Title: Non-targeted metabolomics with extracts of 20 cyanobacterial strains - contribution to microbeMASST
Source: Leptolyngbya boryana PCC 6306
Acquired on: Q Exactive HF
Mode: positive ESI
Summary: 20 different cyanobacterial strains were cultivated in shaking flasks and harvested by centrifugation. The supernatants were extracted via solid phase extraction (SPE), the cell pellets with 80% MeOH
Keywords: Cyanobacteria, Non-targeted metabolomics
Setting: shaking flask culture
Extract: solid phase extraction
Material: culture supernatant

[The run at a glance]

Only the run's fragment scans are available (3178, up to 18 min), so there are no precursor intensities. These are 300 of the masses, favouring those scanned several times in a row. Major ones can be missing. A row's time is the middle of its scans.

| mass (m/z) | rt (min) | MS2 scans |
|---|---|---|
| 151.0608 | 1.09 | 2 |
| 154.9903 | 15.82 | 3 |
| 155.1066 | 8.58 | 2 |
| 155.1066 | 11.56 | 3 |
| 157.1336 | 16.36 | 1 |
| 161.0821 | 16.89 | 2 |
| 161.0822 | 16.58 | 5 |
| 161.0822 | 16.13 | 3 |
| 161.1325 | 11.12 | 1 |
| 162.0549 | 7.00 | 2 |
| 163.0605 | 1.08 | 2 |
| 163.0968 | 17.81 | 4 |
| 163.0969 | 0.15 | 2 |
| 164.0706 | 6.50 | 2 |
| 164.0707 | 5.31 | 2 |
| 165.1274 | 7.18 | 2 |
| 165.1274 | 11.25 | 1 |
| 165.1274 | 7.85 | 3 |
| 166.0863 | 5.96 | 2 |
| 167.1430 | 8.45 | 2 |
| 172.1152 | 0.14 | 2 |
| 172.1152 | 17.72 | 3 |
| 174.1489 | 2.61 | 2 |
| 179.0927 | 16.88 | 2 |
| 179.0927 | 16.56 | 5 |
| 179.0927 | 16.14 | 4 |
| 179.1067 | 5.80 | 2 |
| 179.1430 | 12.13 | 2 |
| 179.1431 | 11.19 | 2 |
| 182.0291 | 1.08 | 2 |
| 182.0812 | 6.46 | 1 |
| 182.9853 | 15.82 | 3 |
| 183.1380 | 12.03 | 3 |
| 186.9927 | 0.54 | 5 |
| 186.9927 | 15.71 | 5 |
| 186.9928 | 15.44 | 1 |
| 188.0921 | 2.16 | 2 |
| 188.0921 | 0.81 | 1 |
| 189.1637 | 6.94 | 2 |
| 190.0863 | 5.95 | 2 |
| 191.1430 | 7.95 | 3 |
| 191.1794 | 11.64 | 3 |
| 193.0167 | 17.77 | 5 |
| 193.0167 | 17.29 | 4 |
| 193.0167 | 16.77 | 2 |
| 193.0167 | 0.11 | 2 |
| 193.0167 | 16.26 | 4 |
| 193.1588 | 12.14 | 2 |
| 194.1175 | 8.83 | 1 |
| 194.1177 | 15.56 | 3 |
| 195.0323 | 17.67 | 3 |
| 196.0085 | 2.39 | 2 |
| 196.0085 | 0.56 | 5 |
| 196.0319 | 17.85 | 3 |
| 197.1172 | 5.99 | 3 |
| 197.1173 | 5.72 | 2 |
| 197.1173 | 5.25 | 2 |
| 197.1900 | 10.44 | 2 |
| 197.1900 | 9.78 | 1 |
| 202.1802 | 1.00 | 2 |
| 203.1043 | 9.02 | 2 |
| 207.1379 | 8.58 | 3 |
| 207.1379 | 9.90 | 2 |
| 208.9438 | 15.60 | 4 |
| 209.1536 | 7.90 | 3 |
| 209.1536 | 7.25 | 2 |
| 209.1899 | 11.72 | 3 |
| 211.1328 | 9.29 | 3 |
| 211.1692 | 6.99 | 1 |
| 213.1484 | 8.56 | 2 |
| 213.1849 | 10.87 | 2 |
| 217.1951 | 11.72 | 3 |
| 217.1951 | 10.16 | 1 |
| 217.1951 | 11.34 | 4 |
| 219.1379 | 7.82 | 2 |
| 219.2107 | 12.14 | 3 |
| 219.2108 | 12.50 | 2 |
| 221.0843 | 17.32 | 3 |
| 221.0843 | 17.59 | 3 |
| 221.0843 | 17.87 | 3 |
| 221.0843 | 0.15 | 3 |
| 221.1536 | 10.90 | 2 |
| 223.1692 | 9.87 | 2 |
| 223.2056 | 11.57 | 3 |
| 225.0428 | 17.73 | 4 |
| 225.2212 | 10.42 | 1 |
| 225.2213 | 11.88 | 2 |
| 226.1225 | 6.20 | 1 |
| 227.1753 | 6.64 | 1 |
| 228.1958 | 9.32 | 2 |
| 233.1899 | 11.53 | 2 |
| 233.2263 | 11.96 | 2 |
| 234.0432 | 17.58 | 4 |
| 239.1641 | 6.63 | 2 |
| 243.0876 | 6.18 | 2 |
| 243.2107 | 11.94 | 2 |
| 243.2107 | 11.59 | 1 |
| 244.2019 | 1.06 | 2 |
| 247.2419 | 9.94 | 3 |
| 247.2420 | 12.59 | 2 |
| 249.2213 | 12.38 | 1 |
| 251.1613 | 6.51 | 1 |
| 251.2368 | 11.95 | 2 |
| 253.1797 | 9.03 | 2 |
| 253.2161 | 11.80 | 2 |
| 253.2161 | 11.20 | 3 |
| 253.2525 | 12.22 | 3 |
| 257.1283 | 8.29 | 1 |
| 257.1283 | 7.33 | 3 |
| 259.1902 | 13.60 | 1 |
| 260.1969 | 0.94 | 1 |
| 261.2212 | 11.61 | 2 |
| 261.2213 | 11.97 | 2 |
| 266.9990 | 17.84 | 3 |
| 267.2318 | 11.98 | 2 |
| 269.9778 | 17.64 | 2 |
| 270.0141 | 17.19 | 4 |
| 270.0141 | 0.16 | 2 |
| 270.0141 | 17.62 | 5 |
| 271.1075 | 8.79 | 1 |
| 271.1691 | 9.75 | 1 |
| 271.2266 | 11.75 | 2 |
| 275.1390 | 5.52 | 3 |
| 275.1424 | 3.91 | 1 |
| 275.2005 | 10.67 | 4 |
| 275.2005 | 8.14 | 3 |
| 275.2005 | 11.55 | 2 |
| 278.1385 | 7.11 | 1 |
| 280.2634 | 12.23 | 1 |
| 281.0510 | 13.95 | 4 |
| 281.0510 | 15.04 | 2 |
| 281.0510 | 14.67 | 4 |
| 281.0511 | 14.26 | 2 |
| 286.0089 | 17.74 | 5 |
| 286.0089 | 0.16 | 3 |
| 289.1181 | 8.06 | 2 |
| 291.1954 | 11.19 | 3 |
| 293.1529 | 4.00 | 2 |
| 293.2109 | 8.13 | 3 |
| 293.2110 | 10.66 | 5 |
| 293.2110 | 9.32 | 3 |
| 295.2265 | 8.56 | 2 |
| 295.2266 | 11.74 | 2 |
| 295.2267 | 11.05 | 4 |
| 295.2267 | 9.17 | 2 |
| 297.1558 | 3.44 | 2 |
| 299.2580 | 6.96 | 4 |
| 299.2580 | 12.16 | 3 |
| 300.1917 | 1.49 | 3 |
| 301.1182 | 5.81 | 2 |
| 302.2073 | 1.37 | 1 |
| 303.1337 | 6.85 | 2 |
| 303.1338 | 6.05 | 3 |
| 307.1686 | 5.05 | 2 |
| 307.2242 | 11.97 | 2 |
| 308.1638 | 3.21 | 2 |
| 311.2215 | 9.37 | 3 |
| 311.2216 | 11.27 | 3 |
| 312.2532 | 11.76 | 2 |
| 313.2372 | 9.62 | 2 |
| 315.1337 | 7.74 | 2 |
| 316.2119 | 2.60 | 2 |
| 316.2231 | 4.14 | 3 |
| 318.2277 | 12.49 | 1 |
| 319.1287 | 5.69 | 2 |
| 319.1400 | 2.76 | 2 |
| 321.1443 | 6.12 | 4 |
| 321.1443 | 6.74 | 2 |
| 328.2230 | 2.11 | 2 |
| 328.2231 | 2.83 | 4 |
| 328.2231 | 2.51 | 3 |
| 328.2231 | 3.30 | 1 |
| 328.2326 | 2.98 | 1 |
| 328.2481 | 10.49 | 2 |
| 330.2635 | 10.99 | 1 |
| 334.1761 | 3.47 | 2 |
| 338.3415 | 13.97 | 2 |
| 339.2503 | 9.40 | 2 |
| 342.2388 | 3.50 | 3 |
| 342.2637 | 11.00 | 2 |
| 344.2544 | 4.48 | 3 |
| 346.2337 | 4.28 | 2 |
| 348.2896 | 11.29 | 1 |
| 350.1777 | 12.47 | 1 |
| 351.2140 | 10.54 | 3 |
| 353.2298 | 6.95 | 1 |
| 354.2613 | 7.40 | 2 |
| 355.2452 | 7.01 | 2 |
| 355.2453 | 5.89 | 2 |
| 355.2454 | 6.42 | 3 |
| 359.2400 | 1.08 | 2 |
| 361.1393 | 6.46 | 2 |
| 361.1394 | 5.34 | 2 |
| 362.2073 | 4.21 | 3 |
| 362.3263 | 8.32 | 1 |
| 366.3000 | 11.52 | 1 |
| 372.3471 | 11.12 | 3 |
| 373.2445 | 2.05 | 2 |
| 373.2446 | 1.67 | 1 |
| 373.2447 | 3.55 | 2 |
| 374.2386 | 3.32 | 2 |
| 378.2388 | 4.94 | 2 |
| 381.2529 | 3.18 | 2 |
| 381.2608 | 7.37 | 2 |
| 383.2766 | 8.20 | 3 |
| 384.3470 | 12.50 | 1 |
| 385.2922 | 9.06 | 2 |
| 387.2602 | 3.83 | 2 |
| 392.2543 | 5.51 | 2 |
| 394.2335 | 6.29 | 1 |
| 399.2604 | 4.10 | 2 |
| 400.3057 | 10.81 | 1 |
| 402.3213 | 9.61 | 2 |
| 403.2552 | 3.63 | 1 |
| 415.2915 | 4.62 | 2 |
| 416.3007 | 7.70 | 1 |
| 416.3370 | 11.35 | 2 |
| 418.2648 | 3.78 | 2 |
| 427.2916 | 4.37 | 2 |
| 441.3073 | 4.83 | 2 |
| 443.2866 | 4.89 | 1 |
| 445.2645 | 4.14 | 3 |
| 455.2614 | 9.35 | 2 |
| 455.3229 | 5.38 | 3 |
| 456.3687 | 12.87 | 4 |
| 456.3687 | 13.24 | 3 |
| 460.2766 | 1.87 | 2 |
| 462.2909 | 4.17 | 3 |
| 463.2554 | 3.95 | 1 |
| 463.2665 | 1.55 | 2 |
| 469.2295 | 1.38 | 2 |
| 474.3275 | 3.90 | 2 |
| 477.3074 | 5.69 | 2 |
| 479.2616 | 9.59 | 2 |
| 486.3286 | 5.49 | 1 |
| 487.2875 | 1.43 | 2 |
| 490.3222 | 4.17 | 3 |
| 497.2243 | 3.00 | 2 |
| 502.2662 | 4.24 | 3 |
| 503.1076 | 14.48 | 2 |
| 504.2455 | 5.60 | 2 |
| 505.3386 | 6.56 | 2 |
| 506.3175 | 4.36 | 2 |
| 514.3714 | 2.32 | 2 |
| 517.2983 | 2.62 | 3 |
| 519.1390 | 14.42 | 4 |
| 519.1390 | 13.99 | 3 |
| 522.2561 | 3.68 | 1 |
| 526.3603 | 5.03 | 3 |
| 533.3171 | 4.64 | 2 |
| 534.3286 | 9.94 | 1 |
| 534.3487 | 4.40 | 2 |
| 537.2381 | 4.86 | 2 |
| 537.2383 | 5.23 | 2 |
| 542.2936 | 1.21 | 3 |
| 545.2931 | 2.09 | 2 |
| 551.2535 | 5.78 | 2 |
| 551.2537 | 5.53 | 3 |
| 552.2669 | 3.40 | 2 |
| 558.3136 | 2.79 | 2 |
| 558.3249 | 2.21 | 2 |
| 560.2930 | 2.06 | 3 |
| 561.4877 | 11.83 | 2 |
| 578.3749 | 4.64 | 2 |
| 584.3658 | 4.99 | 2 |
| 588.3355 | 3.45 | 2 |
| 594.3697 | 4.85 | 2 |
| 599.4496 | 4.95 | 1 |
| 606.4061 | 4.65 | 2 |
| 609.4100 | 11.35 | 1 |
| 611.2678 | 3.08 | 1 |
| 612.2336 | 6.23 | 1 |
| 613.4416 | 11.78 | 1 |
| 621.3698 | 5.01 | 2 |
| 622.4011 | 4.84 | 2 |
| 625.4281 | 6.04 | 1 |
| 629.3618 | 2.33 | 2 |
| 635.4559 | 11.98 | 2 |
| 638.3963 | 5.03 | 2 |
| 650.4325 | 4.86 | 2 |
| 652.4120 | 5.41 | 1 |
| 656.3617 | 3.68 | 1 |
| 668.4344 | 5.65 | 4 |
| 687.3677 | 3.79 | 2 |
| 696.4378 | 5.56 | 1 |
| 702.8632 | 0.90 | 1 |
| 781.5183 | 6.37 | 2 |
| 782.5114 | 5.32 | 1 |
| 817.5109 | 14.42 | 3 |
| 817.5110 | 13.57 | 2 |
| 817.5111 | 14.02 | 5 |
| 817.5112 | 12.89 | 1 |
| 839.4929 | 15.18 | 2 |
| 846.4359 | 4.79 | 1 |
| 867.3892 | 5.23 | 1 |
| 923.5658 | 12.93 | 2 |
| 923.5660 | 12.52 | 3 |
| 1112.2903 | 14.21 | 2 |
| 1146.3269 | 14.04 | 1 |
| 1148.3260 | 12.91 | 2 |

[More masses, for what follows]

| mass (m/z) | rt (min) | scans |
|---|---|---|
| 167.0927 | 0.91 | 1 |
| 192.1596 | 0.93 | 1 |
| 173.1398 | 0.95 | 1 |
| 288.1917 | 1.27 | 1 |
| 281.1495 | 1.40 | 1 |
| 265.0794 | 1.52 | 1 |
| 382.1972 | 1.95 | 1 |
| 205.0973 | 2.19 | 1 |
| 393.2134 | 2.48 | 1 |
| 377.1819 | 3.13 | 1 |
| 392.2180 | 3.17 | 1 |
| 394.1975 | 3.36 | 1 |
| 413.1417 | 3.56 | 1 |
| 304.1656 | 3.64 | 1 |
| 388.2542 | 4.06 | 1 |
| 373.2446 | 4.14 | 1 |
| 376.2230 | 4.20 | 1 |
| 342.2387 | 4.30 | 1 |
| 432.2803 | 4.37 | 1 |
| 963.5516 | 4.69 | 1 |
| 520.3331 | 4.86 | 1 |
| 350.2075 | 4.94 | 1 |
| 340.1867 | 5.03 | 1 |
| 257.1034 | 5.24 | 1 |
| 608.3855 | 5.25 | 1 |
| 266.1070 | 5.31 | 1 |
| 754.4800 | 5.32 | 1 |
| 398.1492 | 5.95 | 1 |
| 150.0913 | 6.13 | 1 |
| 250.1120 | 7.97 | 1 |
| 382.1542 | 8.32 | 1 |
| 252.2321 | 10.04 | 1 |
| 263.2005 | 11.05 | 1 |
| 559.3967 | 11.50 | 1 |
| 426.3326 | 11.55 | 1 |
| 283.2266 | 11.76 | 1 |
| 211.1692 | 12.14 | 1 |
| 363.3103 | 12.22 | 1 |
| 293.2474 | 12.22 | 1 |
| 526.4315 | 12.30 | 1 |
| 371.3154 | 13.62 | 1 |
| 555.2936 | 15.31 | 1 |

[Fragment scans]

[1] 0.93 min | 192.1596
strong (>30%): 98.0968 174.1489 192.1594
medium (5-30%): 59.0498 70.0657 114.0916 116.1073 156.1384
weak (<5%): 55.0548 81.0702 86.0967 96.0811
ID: Putatively Triisopropanolamine (C9H21NO3, [M+H]+): CC(O)CN(CC(C)O)CC(C)O.
Peak assignments: m/z 59.0498 C3H7O+; m/z 81.0702 C6H9+; m/z 96.0811 C6H10N+; m/z 98.0968 C6H12N+; m/z 114.0916 C6H12NO+; m/z 116.1073 C6H14NO+ (C3H8O2 lost); m/z 156.1384 C9H18NO+ (2 H2O lost); m/z 174.1489 C9H20NO2+ (H2O lost); m/z 192.1594 precursor

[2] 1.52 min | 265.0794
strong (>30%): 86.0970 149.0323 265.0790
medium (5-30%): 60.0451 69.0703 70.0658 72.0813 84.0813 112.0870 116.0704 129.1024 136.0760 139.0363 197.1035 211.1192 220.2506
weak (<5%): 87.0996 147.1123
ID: Tentatively Thymidine, Cc1cn(C2CC(O)C(CO)O2)c(=O)[nH]c1=O or a related isomer (C10H14N2O5, [M+Na]+).
Peak assignments: m/z 60.0451 C2H6NO+; m/z 69.0703 C5H9+; m/z 70.0658 C4H8N+; m/z 72.0813 C4H10N+; m/z 84.0813 C5H10N+; m/z 86.0970 C5H12N+; m/z 116.0704 C5H10NO2+; m/z 129.1024 C6H13N2O+; m/z 136.0760 C8H10NO+; m/z 149.0323 C5H6N2NaO2+; m/z 265.0790 precursor
Chance of each structure for C10H14N2O5 [M+Na]+: Thymidine, Cc1cn(C2CC(O)C(CO)O2)c(=O)[nH]c1=O: 0.45; Cc1cn(C2OCC(O)C2CO)c(=O)nc1O: 0.04; something else: 0.51

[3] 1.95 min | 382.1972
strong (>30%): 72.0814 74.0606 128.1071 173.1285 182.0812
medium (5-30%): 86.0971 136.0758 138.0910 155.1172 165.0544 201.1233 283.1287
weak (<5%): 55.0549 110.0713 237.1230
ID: Tentatively Val-Thr-Tyr, CC(C)C(N)C(=O)NC(C(=O)NC(Cc1ccc(O)cc1)C(=O)O)C(C)O or a related isomer (C18H27N3O6, [M+H]+). Class: Polypeptides.
Peak assignments: m/z 55.0549 C4H7+; m/z 72.0814 C4H10N+; m/z 74.0606 C3H8NO+; m/z 86.0971 C5H12N+; m/z 110.0713 C5H8N3+; m/z 128.1071 C7H14NO+; m/z 136.0758 C8H10NO+; m/z 138.0910 C8H12NO+; m/z 165.0544 C9H9O3+; m/z 173.1285 C8H17N2O2+; m/z 182.0812 C9H12NO3+; m/z 201.1233 C9H17N2O3+; m/z 283.1287 C13H19N2O5+ (C5H9NO lost)

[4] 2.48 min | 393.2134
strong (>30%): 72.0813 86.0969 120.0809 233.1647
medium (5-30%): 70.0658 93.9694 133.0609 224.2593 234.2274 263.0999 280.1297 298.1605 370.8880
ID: Tentatively Leu-Phe-Asn, CC(C)CC(N)C(=O)NC(Cc1ccccc1)C(=O)NC(CC(N)=O)C(=O)O or a related isomer (C19H28N4O5, [M+H]+). Class: Polypeptides.
Peak assignments: m/z 70.0658 C4H8N+; m/z 72.0813 C4H10N+; m/z 86.0969 C5H12N+; m/z 120.0809 C8H10N+; m/z 133.0609 C4H9N2O3+; m/z 233.1647 C14H21N2O+; m/z 280.1297 C13H18N3O4+
Chance of each structure for C19H28N4O5 [M+H]+: Leu-Phe-Asn, CC(C)CC(N)C(=O)NC(Cc1ccccc1)C(=O)NC(CC(N)=O)C(=O)O: 0.07; Ile-Phe-Asn, CCC(C)C(N)C(=O)NC(Cc1ccccc1)C(=O)NC(CC(N)=O)C(=O)O: 0.04; something else: 0.89

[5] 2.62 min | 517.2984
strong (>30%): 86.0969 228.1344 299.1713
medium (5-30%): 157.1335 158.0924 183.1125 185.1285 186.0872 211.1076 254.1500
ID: Tentatively CCC(C)C(NC(=O)C(N)CC(C)C)C(=O)NC(CC(N)=O)C(=O)NC(C)C(=O)NC(CO)C(=O)O or a related isomer (C22H40N6O8, [M+H]+). Class: Carboxylic acids and derivatives.
Peak assignments: m/z 86.0969 C5H12N+; m/z 157.1335 C8H17N2O+; m/z 158.0924 C6H12N3O2+; m/z 183.1125 C9H15N2O2+; m/z 185.1285 C9H17N2O2+; m/z 186.0872 C7H12N3O3+; m/z 211.1076 C10H15N2O3+; m/z 228.1344 C10H18N3O3+; m/z 254.1500 C12H20N3O3+

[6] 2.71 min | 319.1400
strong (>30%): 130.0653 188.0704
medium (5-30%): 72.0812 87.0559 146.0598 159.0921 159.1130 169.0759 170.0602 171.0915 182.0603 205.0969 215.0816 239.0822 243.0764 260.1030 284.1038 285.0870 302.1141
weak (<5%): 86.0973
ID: Likely Asn-Trp, NC(=O)CC(N)C(=O)NC(Cc1c[nH]c2ccccc12)C(=O)O or a close isomer (C15H18N4O4, [M+H]+).
Peak assignments: m/z 72.0812 C4H10N+; m/z 86.0973 C5H12N+; m/z 87.0559 C3H7N2O+; m/z 130.0653 C9H8N+; m/z 146.0598 C9H8NO+; m/z 159.0921 C10H11N2+; m/z 159.1130 C7H15N2O2+; m/z 169.0759 C11H9N2+; m/z 170.0602 C11H8NO+; m/z 171.0915 C11H11N2+; m/z 182.0603 C12H8NO+; m/z 188.0704 C11H10NO2+; m/z 205.0969 C11H13N2O2+; m/z 215.0816 C12H11N2O2+; m/z 239.0822 C14H11N2O2+; m/z 243.0764 C13H11N2O3+ (C2H8N2O lost); m/z 260.1030 C13H14N3O3+ (C2H5NO lost); m/z 284.1038 C15H14N3O3+ (H2O + NH3 lost); m/z 302.1141 C15H16N3O4+ (NH3 lost)

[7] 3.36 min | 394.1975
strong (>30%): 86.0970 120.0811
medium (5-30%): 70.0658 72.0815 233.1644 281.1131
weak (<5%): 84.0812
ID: Tentatively Ile-Phe-Asp, CCC(C)C(N)C(=O)NC(Cc1ccccc1)C(=O)NC(CC(=O)O)C(=O)O or a related isomer (C19H27N3O6, [M+H]+). Class: Carboxylic acids and derivatives.
Peak assignments: m/z 70.0658 C4H8N+; m/z 72.0815 C4H10N+; m/z 84.0812 C5H10N+; m/z 86.0970 C5H12N+; m/z 120.0811 C8H10N+; m/z 281.1131 C13H17N2O5+

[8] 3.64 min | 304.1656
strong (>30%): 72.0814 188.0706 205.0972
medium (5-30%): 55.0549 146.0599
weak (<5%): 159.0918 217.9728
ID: Val-trp, C16H21N3O3, [M+H]+, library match (level 2). SMILES O=C(O)C(Cc1c[nH]c2ccccc12)NC(=O)C(N)C(C)C. (Organic acids and derivatives > Carboxylic acids and derivatives).
Peak assignments: m/z 55.0549 C4H7+; m/z 72.0814 C4H10N+ valine immonium; m/z 146.0599 C9H8NO+; m/z 159.0918 C10H11N2+ tryptophan immonium; m/z 188.0706 C11H10NO2+ (piece *C(Cc1c[nH]c2ccccc12)C(=O)O); m/z 205.0972 C11H13N2O2+ (piece *NC(Cc1c[nH]c2ccccc12)C(=O)O)

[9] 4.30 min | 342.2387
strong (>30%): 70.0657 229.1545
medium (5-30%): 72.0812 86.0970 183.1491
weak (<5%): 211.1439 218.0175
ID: Level 2: diprotin A | C17H31N3O4 | [M+H]+ | CCC(C)C(N)C(=O)N1CCCC1C(=O)NC(C(=O)O)C(C)CC Stereochemistry is not determined.
Peak assignments: m/z 70.0657 C4H8N+; m/z 86.0970 C5H12N+; m/z 183.1491 C10H19N2O+; m/z 211.1439 C11H19N2O2+; m/z 229.1545 C11H21N2O3+

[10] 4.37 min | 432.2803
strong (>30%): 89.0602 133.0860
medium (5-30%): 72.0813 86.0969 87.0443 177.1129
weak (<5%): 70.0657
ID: Likely Nonaethylene glycol, OCCOCCOCCOCCOCCOCCOCCOCCOCCO (C18H38O10, [M+NH4]+).
Peak assignments: m/z 87.0443 C4H7O2+; m/z 89.0602 C4H9O2+ (piece *CCOCCO); m/z 133.0860 C6H13O3+ (piece *CCOCCOCCO); m/z 177.1129 C8H17O4+ (piece *CCOCCOCCOCCO)
Chance of each structure for C18H38O10 [M+NH4]+: Nonaethylene glycol, OCCOCCOCCOCCOCCOCCOCCOCCOCCO: 0.85; something else: 0.15

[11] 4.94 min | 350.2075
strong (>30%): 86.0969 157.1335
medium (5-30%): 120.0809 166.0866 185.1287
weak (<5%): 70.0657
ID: Likely Ile-Ala-Phe, CCC(C)C(N)C(=O)NC(C)C(=O)NC(Cc1ccccc1)C(=O)O or a close isomer (C18H27N3O4, [M+H]+).
Peak assignments: m/z 70.0657 C4H8N+; m/z 86.0969 C5H12N+; m/z 120.0809 C8H10N+; m/z 157.1335 C8H17N2O+; m/z 166.0866 C9H12NO2+; m/z 185.1287 C9H17N2O2+

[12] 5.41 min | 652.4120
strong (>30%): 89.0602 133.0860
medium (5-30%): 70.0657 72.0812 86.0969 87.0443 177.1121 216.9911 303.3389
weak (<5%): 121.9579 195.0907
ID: Likely HO-PEG14-OH, OCCOCCOCCOCCOCCOCCOCCOCCOCCOCCOCCOCCOCCOCCO (C28H58O15, [M+NH4]+). Class: Organooxygen compounds.
Peak assignments: m/z 87.0443 C4H7O2+; m/z 89.0602 C4H9O2+ (piece *CCOCCO); m/z 133.0860 C6H13O3+ (piece *CCOCCOCCO); m/z 177.1121 C8H17O4+ (piece *CCOCCOCCOCCO)
Chance of each structure for C28H58O15 [M+NH4]+: HO-PEG14-OH, OCCOCCOCCOCCOCCOCCOCCOCCOCCOCCOCCOCCOCCOCCO: 0.82; something else: 0.18

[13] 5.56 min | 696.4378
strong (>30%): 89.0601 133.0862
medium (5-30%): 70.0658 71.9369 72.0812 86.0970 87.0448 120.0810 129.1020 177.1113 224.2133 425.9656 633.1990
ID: Tentatively HO-PEG15-OH, OCCOCCOCCOCCOCCOCCOCCOCCOCCOCCOCCOCCOCCOCCOCCO (C30H62O16, [M+NH4]+).
Peak assignments: m/z 87.0448 C4H7O2+; m/z 89.0601 C4H9O2+; m/z 133.0862 C6H13O3+
Chance of each structure for C30H62O16 [M+NH4]+: HO-PEG15-OH, OCCOCCOCCOCCOCCOCCOCCOCCOCCOCCOCCOCCOCCOCCOCCO: 0.68; something else: 0.32

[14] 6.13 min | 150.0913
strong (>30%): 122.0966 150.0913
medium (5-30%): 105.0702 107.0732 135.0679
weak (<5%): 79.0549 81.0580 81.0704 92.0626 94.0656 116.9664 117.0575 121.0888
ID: Tentative: 4-(Dimethylamino)benzaldehyde (C9H11NO, [M+H]+), CN(C)c1ccc(C=O)cc1, or a close isomer. Ambiguous: N-(2,4-Dimethylphenyl)formamide (Cc1ccc(NC=O)c(C)c1) fits too. Class: Benzenoids / Benzene and substituted derivatives.
Peak assignments: m/z 107.0732 C7H9N+•; m/z 121.0888 C8H11N+•; m/z 122.0966 C8H12N+ (CO lost); m/z 135.0679 C8H9NO+•; m/z 150.0913 precursor

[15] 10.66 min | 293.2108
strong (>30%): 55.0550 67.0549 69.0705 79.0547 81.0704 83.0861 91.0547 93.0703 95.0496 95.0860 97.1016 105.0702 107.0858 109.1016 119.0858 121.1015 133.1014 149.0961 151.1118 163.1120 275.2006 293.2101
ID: [M+H-2H2O]+ of FA 18:2;O3, C18H32O5; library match, given at the level the spectrum supports.
Peak assignments: m/z 55.0550 C4H7+; m/z 67.0549 C5H7+; m/z 69.0705 C5H9+; m/z 79.0547 C6H7+; m/z 81.0704 C6H9+; m/z 83.0861 C6H11+; m/z 91.0547 C7H7+; m/z 93.0703 C7H9+; m/z 95.0496 C6H7O+; m/z 95.0860 C7H11+; m/z 97.1016 C7H13+; m/z 105.0702 C8H9+; m/z 107.0858 C8H11+; m/z 109.1016 C8H13+; m/z 119.0858 C9H11+; m/z 121.1015 C9H13+; m/z 133.1014 C10H13+; m/z 149.0961 C10H13O+; m/z 151.1118 C10H15O+; m/z 163.1120 C11H15O+; m/z 275.2006 C18H27O2+ (H2O lost); m/z 293.2101 precursor

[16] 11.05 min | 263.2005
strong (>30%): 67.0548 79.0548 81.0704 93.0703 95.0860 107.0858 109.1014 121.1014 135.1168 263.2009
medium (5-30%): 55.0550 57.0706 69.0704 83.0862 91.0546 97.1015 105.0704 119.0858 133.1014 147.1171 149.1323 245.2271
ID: A weak lead: FA 17:3;O, C17H28O3, [M+H-H2O]+.
Peak assignments: m/z 55.0550 C4H7+; m/z 57.0706 C4H9+; m/z 67.0548 C5H7+; m/z 69.0704 C5H9+; m/z 79.0548 C6H7+; m/z 81.0704 C6H9+; m/z 83.0862 C6H11+; m/z 91.0546 C7H7+; m/z 93.0703 C7H9+; m/z 95.0860 C7H11+; m/z 97.1015 C7H13+; m/z 105.0704 C8H9+; m/z 107.0858 C8H11+; m/z 109.1014 C8H13+; m/z 119.0858 C9H11+; m/z 121.1014 C9H13+; m/z 133.1014 C10H13+; m/z 135.1168 C10H15+; m/z 147.1171 C11H15+; m/z 149.1323 C11H17+; m/z 263.2009 precursor

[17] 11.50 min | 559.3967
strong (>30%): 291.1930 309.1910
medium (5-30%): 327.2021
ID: A weak lead: FA 16:2;O, C16H28O3, [2M+Na]+. This ion alone may not settle the call.
Peak assignments: m/z 291.1930 C16H28NaO3+

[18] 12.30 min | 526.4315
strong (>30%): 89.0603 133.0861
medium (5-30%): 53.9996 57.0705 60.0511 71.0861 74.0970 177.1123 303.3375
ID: Tentatively CCCCCCCCCCCCCOCCOCCOCCOCCOCCOCCOCCO or a related isomer (C27H56O8, [M+NH4]+). Class: Organooxygen compounds.
Peak assignments: m/z 57.0705 C4H9+; m/z 71.0861 C5H11+

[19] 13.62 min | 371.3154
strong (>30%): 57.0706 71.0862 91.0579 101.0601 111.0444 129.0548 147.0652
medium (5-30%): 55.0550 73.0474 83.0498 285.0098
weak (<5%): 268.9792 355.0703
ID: Likely Di(2-ethylhexyl) adipate, CCCCC(CC)COC(=O)CCCCC(=O)OCC(CC)CCCC (C22H42O4, [M+H]+). Class: Fatty Acyls.
Peak assignments: m/z 55.0550 C4H7+; m/z 57.0706 C4H9+ (piece *CCCC); m/z 71.0862 C5H11+; m/z 83.0498 C5H7O+; m/z 101.0601 C5H9O2+; m/z 111.0444 C6H7O2+; m/z 129.0548 C6H9O3+; m/z 147.0652 C6H11O4+
Chance of each structure for C22H42O4 [M+H]+: Di(2-ethylhexyl) adipate, CCCCC(CC)COC(=O)CCCCC(=O)OCC(CC)CCCC: 0.86; something else: 0.14

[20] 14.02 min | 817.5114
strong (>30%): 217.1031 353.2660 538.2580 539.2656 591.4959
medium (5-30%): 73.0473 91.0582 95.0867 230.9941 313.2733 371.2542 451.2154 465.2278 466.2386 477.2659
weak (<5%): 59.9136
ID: Probably SQDG 32:0, C41H78O12S, as [M+Na]+. This ion alone may not settle the call.
Peak assignments: m/z 91.0582 C4H11S+; m/z 95.0867 C7H11+; m/z 217.1031 C12H18NaS+; m/z 230.9941 C6H8NaO6S+; m/z 451.2154 C18H36NaO11+

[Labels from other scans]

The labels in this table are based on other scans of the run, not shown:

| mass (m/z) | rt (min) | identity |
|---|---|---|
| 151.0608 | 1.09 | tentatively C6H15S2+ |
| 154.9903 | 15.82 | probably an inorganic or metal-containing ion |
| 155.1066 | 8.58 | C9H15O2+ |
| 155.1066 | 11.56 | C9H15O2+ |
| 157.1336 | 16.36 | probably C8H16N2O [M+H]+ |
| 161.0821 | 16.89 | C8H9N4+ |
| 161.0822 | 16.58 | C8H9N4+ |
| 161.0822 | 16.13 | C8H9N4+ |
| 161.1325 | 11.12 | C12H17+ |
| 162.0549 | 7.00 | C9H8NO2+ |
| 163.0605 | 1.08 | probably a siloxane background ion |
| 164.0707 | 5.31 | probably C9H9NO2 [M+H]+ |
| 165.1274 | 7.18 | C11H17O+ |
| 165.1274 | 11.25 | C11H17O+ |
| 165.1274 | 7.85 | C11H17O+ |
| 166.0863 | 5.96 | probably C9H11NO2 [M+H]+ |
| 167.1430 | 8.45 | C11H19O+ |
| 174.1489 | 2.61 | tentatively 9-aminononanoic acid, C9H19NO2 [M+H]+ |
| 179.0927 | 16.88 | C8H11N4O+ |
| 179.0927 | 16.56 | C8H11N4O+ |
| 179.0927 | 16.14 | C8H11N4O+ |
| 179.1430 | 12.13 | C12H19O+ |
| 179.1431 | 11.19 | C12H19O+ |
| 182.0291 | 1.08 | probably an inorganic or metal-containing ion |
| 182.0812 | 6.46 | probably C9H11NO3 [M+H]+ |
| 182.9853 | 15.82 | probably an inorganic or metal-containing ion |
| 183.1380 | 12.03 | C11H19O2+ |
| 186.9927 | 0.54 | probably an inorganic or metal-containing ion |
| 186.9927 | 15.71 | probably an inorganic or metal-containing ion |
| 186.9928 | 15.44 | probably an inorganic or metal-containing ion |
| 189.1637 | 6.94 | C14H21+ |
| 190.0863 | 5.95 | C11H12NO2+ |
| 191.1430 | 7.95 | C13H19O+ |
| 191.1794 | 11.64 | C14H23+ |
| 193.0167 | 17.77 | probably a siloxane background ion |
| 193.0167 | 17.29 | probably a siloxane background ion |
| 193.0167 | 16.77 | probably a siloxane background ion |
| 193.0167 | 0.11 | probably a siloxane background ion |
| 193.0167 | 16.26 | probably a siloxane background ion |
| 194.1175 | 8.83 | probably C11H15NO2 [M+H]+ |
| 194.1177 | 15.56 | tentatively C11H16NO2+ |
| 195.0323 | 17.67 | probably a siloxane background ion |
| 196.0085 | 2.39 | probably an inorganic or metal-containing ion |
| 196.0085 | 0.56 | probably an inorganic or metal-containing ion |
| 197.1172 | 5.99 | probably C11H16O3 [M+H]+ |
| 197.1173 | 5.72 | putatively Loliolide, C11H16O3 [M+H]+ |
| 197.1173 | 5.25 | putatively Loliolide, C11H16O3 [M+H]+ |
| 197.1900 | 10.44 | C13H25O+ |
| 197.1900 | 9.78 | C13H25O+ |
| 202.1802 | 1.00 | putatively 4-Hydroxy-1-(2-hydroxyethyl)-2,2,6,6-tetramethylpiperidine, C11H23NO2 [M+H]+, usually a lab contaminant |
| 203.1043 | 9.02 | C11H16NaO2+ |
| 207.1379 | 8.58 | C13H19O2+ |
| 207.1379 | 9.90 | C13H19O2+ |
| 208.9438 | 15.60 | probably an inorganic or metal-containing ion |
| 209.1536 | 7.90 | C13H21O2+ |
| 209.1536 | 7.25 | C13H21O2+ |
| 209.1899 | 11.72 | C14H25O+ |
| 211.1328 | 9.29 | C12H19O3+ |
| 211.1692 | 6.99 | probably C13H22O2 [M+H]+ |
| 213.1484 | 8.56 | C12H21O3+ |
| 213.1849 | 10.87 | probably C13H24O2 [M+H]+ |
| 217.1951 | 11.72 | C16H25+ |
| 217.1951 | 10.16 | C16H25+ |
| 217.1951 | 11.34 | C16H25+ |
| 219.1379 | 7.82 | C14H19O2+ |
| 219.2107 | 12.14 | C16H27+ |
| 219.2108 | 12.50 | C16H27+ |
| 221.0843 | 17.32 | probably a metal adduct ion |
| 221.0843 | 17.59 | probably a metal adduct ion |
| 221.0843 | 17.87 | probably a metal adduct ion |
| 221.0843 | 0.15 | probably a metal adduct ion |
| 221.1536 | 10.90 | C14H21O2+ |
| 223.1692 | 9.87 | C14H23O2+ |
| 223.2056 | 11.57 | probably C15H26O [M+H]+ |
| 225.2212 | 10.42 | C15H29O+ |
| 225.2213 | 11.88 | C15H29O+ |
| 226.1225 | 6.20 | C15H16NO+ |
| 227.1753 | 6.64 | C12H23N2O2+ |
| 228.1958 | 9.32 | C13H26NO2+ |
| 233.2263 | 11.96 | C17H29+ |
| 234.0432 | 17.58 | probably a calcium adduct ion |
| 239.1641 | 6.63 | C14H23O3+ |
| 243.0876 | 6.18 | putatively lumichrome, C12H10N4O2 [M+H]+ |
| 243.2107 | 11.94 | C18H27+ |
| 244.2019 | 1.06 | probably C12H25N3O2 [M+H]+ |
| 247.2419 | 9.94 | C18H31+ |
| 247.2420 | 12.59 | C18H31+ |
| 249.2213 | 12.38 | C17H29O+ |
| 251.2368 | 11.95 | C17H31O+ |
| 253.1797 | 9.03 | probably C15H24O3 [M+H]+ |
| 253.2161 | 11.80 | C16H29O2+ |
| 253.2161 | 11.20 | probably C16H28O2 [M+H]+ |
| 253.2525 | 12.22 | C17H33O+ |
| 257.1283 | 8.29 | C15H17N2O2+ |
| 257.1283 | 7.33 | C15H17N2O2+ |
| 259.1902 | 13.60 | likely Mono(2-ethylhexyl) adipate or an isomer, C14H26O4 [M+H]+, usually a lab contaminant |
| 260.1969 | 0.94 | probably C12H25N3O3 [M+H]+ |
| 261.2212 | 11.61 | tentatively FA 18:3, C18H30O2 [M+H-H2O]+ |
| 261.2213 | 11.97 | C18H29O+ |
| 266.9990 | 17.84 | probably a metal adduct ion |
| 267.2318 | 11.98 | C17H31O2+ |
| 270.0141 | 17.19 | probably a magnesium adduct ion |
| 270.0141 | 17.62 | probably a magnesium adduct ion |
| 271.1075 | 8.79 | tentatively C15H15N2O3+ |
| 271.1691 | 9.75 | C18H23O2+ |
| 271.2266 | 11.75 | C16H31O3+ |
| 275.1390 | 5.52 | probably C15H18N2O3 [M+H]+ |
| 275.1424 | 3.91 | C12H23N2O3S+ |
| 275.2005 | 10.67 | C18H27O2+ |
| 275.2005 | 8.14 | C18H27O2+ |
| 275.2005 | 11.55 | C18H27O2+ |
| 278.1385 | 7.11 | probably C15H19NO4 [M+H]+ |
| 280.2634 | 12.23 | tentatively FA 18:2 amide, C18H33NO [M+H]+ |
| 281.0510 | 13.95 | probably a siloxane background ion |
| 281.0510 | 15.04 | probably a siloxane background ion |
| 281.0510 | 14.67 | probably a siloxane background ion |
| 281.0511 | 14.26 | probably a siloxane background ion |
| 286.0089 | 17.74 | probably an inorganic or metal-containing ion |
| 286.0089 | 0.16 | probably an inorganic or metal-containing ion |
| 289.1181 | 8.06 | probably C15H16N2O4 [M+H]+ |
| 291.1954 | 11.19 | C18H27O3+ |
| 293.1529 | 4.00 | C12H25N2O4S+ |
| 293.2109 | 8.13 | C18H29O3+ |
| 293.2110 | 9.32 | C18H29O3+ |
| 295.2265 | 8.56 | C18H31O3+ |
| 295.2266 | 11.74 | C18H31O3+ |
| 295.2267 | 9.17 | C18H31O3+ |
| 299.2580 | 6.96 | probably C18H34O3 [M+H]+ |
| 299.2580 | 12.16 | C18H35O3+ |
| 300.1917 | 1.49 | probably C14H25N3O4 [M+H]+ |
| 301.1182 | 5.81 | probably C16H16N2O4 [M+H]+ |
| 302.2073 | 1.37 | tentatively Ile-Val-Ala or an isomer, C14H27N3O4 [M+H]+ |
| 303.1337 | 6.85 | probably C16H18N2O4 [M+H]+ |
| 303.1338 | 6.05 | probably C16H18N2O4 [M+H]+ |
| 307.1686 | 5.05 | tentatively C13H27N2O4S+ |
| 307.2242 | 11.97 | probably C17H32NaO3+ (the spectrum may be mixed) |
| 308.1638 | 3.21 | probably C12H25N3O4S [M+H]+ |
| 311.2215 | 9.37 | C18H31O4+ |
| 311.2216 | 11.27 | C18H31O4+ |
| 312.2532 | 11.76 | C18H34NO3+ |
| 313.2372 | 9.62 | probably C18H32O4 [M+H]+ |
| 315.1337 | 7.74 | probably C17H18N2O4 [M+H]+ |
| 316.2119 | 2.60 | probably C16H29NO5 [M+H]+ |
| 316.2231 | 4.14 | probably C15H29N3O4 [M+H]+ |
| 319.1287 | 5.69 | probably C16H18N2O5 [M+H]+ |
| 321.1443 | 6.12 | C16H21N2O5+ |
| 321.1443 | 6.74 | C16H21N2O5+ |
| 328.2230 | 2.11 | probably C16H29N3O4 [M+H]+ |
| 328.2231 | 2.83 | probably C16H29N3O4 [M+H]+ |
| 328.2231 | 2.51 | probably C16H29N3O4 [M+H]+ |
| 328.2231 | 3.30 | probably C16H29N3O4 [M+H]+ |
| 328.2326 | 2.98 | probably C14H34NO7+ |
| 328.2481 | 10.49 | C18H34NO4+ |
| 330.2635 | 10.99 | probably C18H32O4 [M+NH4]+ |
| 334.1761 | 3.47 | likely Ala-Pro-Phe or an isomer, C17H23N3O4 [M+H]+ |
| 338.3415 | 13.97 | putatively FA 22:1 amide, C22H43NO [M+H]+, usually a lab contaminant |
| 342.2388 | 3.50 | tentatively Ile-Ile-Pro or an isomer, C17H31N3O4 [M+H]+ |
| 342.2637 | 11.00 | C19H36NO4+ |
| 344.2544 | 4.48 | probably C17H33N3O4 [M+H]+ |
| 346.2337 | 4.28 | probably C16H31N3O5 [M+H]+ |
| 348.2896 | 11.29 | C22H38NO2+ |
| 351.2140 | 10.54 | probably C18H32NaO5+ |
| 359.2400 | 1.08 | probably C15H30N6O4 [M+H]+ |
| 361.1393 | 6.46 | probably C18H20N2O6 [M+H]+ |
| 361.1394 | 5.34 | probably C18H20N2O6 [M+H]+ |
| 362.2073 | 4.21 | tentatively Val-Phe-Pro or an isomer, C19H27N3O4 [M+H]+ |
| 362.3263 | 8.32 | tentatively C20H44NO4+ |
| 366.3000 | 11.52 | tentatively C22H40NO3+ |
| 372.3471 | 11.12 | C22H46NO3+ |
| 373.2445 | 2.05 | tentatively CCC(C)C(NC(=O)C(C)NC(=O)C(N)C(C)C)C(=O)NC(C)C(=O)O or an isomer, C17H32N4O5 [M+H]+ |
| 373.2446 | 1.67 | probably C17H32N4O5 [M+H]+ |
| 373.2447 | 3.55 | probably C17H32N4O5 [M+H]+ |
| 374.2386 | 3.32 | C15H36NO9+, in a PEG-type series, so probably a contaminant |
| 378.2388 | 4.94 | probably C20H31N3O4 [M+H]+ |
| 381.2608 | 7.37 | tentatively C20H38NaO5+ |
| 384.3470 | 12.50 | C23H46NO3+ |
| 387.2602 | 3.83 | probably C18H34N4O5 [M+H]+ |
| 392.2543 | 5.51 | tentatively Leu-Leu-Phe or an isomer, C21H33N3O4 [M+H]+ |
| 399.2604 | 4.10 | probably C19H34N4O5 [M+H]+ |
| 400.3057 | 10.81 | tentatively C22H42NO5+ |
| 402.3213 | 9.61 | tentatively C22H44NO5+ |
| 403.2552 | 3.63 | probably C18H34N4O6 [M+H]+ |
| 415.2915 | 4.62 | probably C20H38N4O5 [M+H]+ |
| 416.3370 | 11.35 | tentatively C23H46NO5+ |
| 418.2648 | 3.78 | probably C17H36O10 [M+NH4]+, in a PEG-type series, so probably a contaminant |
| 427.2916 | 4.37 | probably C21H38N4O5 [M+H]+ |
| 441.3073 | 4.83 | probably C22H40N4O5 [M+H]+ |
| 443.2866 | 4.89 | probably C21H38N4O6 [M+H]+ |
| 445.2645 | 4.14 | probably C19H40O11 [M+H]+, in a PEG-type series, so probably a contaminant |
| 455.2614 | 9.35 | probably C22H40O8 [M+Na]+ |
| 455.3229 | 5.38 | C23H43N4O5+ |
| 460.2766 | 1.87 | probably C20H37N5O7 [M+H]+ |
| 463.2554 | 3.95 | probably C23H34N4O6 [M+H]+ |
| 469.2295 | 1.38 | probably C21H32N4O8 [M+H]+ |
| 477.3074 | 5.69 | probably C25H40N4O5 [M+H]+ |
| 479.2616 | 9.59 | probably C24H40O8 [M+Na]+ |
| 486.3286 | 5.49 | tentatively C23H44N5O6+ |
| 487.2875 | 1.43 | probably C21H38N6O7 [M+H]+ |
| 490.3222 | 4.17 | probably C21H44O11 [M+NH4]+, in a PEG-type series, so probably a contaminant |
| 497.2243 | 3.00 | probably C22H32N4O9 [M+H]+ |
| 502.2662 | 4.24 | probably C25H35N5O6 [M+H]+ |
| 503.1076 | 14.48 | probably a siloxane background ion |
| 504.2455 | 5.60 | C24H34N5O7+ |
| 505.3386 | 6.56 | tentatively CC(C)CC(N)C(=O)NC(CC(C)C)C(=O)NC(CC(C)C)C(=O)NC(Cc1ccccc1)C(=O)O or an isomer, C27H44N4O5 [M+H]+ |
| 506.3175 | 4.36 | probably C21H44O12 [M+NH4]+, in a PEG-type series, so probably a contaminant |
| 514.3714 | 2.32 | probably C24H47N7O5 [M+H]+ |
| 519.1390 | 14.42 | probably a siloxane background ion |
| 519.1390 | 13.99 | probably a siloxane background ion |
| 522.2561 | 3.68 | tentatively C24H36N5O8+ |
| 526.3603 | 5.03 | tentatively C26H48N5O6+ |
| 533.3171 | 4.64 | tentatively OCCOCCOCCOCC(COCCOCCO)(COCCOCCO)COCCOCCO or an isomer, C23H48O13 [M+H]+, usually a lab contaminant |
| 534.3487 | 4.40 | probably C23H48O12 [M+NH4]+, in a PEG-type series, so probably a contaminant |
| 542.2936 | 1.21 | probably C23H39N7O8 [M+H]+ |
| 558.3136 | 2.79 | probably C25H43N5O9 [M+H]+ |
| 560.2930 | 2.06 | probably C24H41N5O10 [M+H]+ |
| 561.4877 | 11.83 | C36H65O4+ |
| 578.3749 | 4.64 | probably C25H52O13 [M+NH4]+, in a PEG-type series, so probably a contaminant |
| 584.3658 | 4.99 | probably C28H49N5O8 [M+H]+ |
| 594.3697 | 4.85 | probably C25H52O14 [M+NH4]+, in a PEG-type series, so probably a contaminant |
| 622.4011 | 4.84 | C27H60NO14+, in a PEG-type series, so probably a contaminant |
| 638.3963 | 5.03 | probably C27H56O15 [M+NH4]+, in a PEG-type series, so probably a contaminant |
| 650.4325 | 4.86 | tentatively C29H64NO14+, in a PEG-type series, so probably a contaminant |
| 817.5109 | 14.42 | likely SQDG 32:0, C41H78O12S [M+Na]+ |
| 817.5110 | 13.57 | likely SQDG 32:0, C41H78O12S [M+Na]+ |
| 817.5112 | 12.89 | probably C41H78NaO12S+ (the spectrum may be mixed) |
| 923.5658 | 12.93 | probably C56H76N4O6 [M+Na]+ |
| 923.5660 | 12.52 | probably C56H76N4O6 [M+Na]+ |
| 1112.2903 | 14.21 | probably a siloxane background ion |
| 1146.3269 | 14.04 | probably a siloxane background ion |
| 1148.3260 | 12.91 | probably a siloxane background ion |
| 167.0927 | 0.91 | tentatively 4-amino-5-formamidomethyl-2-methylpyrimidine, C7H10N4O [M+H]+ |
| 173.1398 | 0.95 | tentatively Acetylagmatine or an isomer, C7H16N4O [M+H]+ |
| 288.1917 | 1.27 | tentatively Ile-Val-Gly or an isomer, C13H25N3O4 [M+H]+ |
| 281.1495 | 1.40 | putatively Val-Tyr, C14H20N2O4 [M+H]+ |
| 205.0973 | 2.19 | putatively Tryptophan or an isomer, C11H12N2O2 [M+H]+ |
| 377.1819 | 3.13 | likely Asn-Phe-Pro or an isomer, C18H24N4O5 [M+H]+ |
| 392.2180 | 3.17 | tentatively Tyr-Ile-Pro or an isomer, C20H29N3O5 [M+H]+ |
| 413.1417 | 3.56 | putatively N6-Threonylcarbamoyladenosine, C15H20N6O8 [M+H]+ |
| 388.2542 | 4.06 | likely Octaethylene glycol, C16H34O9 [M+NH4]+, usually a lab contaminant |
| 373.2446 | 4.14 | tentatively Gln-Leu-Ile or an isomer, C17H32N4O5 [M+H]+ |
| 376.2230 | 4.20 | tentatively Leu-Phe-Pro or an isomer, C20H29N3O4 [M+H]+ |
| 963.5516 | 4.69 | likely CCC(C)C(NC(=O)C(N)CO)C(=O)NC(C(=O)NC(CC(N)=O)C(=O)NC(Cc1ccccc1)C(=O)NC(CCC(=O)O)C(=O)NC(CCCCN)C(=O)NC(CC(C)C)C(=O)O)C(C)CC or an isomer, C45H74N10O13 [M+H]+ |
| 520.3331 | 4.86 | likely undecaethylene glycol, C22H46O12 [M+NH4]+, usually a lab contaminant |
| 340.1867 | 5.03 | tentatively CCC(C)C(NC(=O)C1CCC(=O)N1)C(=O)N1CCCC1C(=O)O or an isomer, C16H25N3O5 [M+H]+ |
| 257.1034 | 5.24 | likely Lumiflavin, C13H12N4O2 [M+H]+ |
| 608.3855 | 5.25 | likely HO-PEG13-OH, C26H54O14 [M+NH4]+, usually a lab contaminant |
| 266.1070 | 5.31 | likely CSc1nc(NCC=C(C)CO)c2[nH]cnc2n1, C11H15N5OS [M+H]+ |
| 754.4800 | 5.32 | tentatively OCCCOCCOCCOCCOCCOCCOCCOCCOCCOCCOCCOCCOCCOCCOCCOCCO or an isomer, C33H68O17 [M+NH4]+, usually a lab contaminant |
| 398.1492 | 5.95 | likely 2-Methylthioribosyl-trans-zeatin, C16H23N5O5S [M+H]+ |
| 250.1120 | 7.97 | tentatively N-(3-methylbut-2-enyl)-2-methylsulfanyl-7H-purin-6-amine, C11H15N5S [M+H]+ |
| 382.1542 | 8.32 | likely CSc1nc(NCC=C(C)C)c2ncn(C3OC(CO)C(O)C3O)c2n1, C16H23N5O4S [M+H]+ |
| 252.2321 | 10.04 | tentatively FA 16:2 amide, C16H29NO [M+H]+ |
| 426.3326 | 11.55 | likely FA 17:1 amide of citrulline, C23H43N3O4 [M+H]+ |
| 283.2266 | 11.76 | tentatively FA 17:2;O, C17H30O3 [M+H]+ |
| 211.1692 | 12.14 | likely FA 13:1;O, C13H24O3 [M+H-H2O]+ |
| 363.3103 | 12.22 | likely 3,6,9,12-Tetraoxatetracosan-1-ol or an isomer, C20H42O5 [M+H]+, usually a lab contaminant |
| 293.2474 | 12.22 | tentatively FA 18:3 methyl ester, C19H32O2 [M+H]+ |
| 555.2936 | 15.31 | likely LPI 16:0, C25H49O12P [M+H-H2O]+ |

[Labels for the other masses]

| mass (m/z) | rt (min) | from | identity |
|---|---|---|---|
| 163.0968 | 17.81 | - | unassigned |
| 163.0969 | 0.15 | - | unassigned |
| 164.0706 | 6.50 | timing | probably [M+H-H2O]+ of the molecule that gives 182.0812 (C9H11NO3) |
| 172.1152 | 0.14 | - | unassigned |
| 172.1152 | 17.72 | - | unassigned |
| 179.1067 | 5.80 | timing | probably [M+H-H2O]+ of the molecule that gives 197.1173 (putatively Loliolide) |
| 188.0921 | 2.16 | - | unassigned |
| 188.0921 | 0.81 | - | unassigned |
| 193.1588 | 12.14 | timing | probably [M+H-2H2O]+ of the molecule that gives 211.1692 (likely FA 13:1;O) |
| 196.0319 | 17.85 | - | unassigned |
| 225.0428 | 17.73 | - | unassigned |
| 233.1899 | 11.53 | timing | probably [M+H-2H2O]+ of the molecule that gives 559.3967 (tentatively FA 16:2;O) |
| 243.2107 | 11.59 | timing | probably [M+H-2H2O]+ of the molecule that gives 261.2212 (tentatively FA 18:3) |
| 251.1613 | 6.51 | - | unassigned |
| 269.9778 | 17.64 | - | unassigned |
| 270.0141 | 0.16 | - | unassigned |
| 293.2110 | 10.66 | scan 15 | putatively FA 18:2;O3, C18H32O5 [M+H-2H2O]+ |
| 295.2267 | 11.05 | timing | probably [M+H-H2O]+ of the molecule that gives 330.2635 (C18H32O4) |
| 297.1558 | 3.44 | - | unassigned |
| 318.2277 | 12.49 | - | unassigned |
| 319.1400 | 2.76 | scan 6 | likely Asn-Trp or an isomer, C15H18N4O4 [M+H]+ |
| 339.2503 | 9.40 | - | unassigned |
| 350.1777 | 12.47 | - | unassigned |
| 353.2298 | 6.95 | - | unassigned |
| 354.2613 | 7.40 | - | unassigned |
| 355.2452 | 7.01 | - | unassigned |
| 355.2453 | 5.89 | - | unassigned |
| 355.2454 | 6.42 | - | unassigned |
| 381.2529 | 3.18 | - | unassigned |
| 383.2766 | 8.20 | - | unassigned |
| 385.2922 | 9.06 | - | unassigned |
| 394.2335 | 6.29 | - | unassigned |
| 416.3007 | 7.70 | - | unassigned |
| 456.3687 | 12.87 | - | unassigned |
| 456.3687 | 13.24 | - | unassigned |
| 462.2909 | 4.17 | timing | probably [M+NH4]+ of the molecule that gives 445.2645 (C19H40O11), in a PEG-type series, so probably a contaminant |
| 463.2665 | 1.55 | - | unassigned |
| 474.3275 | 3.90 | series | probably a PEG-type polymer or detergent, one of a series with steps of C2H4O |
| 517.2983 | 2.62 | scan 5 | tentatively CCC(C)C(NC(=O)C(N)CC(C)C)C(=O)NC(CC(N)=O)C(=O)NC(C)C(=O)NC(CO)C(=O)O or an isomer, C22H40N6O8 [M+H]+ |
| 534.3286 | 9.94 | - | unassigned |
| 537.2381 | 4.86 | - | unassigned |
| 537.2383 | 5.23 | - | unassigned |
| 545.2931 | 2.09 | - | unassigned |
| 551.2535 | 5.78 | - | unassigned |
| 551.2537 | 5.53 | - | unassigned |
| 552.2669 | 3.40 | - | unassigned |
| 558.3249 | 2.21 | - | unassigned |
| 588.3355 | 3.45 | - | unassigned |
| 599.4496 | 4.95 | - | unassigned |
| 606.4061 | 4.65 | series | probably a PEG-type polymer or detergent, one of a series with steps of C2H4O |
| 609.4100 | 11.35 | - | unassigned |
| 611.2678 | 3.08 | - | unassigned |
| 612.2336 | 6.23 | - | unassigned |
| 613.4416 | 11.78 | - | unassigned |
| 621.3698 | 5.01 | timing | probably [M+H]+ of the molecule that gives 638.3963 (C27H56O15), in a PEG-type series, so probably a contaminant |
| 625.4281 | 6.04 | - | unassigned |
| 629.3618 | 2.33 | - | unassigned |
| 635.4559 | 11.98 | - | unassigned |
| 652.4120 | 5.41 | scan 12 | likely HO-PEG14-OH, C28H58O15 [M+NH4]+, usually a lab contaminant |
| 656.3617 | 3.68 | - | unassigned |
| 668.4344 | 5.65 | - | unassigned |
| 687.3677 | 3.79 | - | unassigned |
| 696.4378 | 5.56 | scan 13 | tentatively HO-PEG15-OH, C30H62O16 [M+NH4]+, usually a lab contaminant |
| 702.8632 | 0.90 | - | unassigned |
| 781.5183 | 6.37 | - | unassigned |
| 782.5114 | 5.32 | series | probably a PEG-type polymer or detergent, one of a series with steps of C2H4O |
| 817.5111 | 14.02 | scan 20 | likely SQDG 32:0, C41H78O12S [M+Na]+ |
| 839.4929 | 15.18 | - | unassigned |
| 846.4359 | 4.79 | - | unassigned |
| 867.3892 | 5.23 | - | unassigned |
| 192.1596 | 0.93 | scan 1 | putatively Triisopropanolamine, C9H21NO3 [M+H]+, usually a lab contaminant |
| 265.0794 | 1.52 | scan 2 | tentatively Thymidine or an isomer, C10H14N2O5 [M+Na]+ |
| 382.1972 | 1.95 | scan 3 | tentatively Val-Thr-Tyr or an isomer, C18H27N3O6 [M+H]+ |
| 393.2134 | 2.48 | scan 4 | tentatively Leu-Phe-Asn or an isomer, C19H28N4O5 [M+H]+ |
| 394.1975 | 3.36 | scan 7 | tentatively Ile-Phe-Asp or an isomer, C19H27N3O6 [M+H]+ |
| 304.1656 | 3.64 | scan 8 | putatively Val-trp, C16H21N3O3 [M+H]+ |
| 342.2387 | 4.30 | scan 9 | putatively diprotin A or an isomer, C17H31N3O4 [M+H]+ |
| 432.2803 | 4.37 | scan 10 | likely Nonaethylene glycol, C18H38O10 [M+NH4]+, usually a lab contaminant |
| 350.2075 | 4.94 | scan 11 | likely Ile-Ala-Phe or an isomer, C18H27N3O4 [M+H]+ |
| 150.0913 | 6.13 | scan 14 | tentatively 4-(Dimethylamino)benzaldehyde or an isomer, C9H11NO [M+H]+, usually a lab contaminant |
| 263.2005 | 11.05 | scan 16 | tentatively FA 17:3;O, C17H28O3 [M+H-H2O]+ |
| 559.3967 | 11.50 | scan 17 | tentatively FA 16:2;O, C16H28O3 [2M+Na]+ |
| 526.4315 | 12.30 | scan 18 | tentatively CCCCCCCCCCCCCOCCOCCOCCOCCOCCOCCOCCO or an isomer, C27H56O8 [M+NH4]+, usually a lab contaminant |
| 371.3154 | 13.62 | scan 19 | likely Di(2-ethylhexyl) adipate, C22H42O4 [M+H]+, usually a lab contaminant |

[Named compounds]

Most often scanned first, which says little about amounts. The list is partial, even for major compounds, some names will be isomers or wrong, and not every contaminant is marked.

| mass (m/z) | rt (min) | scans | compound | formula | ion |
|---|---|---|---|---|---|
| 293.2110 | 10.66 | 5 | putatively FA 18:2;O3 | C18H32O5 | [M+H-2H2O]+ |
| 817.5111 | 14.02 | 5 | likely SQDG 32:0 | C41H78O12S | [M+Na]+ |
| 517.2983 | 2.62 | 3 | tentatively CCC(C)C(NC(=O)C(N)CC(C)C)C(=O)NC(CC(N)=O)C(=O)NC(C)C(=O)NC(CO)C(=O)O or an isomer | C22H40N6O8 | [M+H]+ |
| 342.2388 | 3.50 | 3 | tentatively Ile-Ile-Pro or an isomer | C17H31N3O4 | [M+H]+ |
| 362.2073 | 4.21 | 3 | tentatively Val-Phe-Pro or an isomer | C19H27N3O4 | [M+H]+ |
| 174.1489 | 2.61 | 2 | tentatively 9-aminononanoic acid | C9H19NO2 | [M+H]+ |
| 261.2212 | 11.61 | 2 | tentatively FA 18:3 | C18H30O2 | [M+H-H2O]+ |
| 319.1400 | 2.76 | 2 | likely Asn-Trp or an isomer | C15H18N4O4 | [M+H]+ |
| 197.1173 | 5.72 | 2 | putatively Loliolide | C11H16O3 | [M+H]+ |
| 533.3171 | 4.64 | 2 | tentatively OCCOCCOCCOCC(COCCOCCO)(COCCOCCO)COCCOCCO or an isomer, usually a lab contaminant | C23H48O13 | [M+H]+ |
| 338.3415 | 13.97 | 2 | putatively FA 22:1 amide, usually a lab contaminant | C22H43NO | [M+H]+ |
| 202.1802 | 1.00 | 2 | putatively 4-Hydroxy-1-(2-hydroxyethyl)-2,2,6,6-tetramethylpiperidine, usually a lab contaminant | C11H23NO2 | [M+H]+ |
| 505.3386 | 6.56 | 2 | tentatively CC(C)CC(N)C(=O)NC(CC(C)C)C(=O)NC(CC(C)C)C(=O)NC(Cc1ccccc1)C(=O)O or an isomer | C27H44N4O5 | [M+H]+ |
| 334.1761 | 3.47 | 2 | likely Ala-Pro-Phe or an isomer | C17H23N3O4 | [M+H]+ |
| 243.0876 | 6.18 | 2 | putatively lumichrome | C12H10N4O2 | [M+H]+ |
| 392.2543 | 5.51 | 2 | tentatively Leu-Leu-Phe or an isomer | C21H33N3O4 | [M+H]+ |
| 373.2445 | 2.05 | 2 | tentatively CCC(C)C(NC(=O)C(C)NC(=O)C(N)C(C)C)C(=O)NC(C)C(=O)O or an isomer | C17H32N4O5 | [M+H]+ |
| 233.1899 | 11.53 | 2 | tentatively FA 16:2;O | C16H28O3 | probably [M+H-2H2O]+ |
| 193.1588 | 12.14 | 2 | likely FA 13:1;O | C13H24O3 | probably [M+H-2H2O]+ |
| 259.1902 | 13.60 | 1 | likely Mono(2-ethylhexyl) adipate or an isomer, usually a lab contaminant | C14H26O4 | [M+H]+ |
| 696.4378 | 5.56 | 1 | tentatively HO-PEG15-OH, usually a lab contaminant | C30H62O16 | [M+NH4]+ |
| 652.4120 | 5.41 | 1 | likely HO-PEG14-OH, usually a lab contaminant | C28H58O15 | [M+NH4]+ |
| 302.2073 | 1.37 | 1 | tentatively Ile-Val-Ala or an isomer | C14H27N3O4 | [M+H]+ |
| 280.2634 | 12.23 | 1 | tentatively FA 18:2 amide | C18H33NO | [M+H]+ |
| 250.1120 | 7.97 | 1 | tentatively N-(3-methylbut-2-enyl)-2-methylsulfanyl-7H-purin-6-amine | C11H15N5S | [M+H]+ |
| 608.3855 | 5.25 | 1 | likely HO-PEG13-OH, usually a lab contaminant | C26H54O14 | [M+NH4]+ |
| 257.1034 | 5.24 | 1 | likely Lumiflavin | C13H12N4O2 | [M+H]+ |
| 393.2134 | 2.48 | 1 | tentatively Leu-Phe-Asn or an isomer | C19H28N4O5 | [M+H]+ |
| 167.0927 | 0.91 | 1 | tentatively 4-amino-5-formamidomethyl-2-methylpyrimidine | C7H10N4O | [M+H]+ |
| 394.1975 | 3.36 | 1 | tentatively Ile-Phe-Asp or an isomer | C19H27N3O6 | [M+H]+ |
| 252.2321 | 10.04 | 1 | tentatively FA 16:2 amide | C16H29NO | [M+H]+ |
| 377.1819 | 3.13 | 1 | likely Asn-Phe-Pro or an isomer | C18H24N4O5 | [M+H]+ |
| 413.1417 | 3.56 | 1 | putatively N6-Threonylcarbamoyladenosine | C15H20N6O8 | [M+H]+ |
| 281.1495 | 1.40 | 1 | putatively Val-Tyr | C14H20N2O4 | [M+H]+ |
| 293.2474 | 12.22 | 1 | tentatively FA 18:3 methyl ester | C19H32O2 | [M+H]+ |
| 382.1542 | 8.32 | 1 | likely CSc1nc(NCC=C(C)C)c2ncn(C3OC(CO)C(O)C3O)c2n1 | C16H23N5O4S | [M+H]+ |
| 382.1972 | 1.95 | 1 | tentatively Val-Thr-Tyr or an isomer | C18H27N3O6 | [M+H]+ |
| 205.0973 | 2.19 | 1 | putatively Tryptophan or an isomer | C11H12N2O2 | [M+H]+ |
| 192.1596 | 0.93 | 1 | putatively Triisopropanolamine, usually a lab contaminant | C9H21NO3 | [M+H]+ |
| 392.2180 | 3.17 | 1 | tentatively Tyr-Ile-Pro or an isomer | C20H29N3O5 | [M+H]+ |
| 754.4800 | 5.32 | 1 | tentatively OCCCOCCOCCOCCOCCOCCOCCOCCOCCOCCOCCOCCOCCOCCOCCOCCO or an isomer, usually a lab contaminant | C33H68O17 | [M+NH4]+ |
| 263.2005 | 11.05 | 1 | tentatively FA 17:3;O | C17H28O3 | [M+H-H2O]+ |
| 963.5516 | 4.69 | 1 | likely CCC(C)C(NC(=O)C(N)CO)C(=O)NC(C(=O)NC(CC(N)=O)C(=O)NC(Cc1ccccc1)C(=O)NC(CCC(=O)O)C(=O)NC(CCCCN)C(=O)NC(CC(C)C)C(=O)O)C(C)CC or an isomer | C45H74N10O13 | [M+H]+ |
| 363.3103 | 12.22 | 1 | likely 3,6,9,12-Tetraoxatetracosan-1-ol or an isomer, usually a lab contaminant | C20H42O5 | [M+H]+ |
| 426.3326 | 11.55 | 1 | likely FA 17:1 amide of citrulline | C23H43N3O4 | [M+H]+ |
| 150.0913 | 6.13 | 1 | tentatively 4-(Dimethylamino)benzaldehyde or an isomer, usually a lab contaminant | C9H11NO | [M+H]+ |
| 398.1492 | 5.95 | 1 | likely 2-Methylthioribosyl-trans-zeatin | C16H23N5O5S | [M+H]+ |
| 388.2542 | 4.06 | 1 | likely Octaethylene glycol, usually a lab contaminant | C16H34O9 | [M+NH4]+ |
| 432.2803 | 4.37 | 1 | likely Nonaethylene glycol, usually a lab contaminant | C18H38O10 | [M+NH4]+ |
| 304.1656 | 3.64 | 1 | putatively Val-trp | C16H21N3O3 | [M+H]+ |
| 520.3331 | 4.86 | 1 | likely undecaethylene glycol, usually a lab contaminant | C22H46O12 | [M+NH4]+ |
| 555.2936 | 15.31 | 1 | likely LPI 16:0 | C25H49O12P | [M+H-H2O]+ |
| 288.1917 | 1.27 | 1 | tentatively Ile-Val-Gly or an isomer | C13H25N3O4 | [M+H]+ |
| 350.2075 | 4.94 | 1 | likely Ile-Ala-Phe or an isomer | C18H27N3O4 | [M+H]+ |
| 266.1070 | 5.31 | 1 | likely CSc1nc(NCC=C(C)CO)c2[nH]cnc2n1 | C11H15N5OS | [M+H]+ |
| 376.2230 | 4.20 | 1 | tentatively Leu-Phe-Pro or an isomer | C20H29N3O4 | [M+H]+ |
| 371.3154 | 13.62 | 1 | likely Di(2-ethylhexyl) adipate, usually a lab contaminant | C22H42O4 | [M+H]+ |
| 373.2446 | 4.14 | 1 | tentatively Gln-Leu-Ile or an isomer | C17H32N4O5 | [M+H]+ |
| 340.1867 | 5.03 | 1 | tentatively CCC(C)C(NC(=O)C1CCC(=O)N1)C(=O)N1CCCC1C(=O)O or an isomer | C16H25N3O5 | [M+H]+ |
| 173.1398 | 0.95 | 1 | tentatively Acetylagmatine or an isomer | C7H16N4O | [M+H]+ |
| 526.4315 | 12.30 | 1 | tentatively CCCCCCCCCCCCCOCCOCCOCCOCCOCCOCCOCCO or an isomer, usually a lab contaminant | C27H56O8 | [M+NH4]+ |
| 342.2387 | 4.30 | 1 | putatively diprotin A or an isomer | C17H31N3O4 | [M+H]+ |
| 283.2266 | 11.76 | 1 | tentatively FA 17:2;O | C17H30O3 | [M+H]+ |
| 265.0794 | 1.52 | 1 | tentatively Thymidine or an isomer | C10H14N2O5 | [M+Na]+ |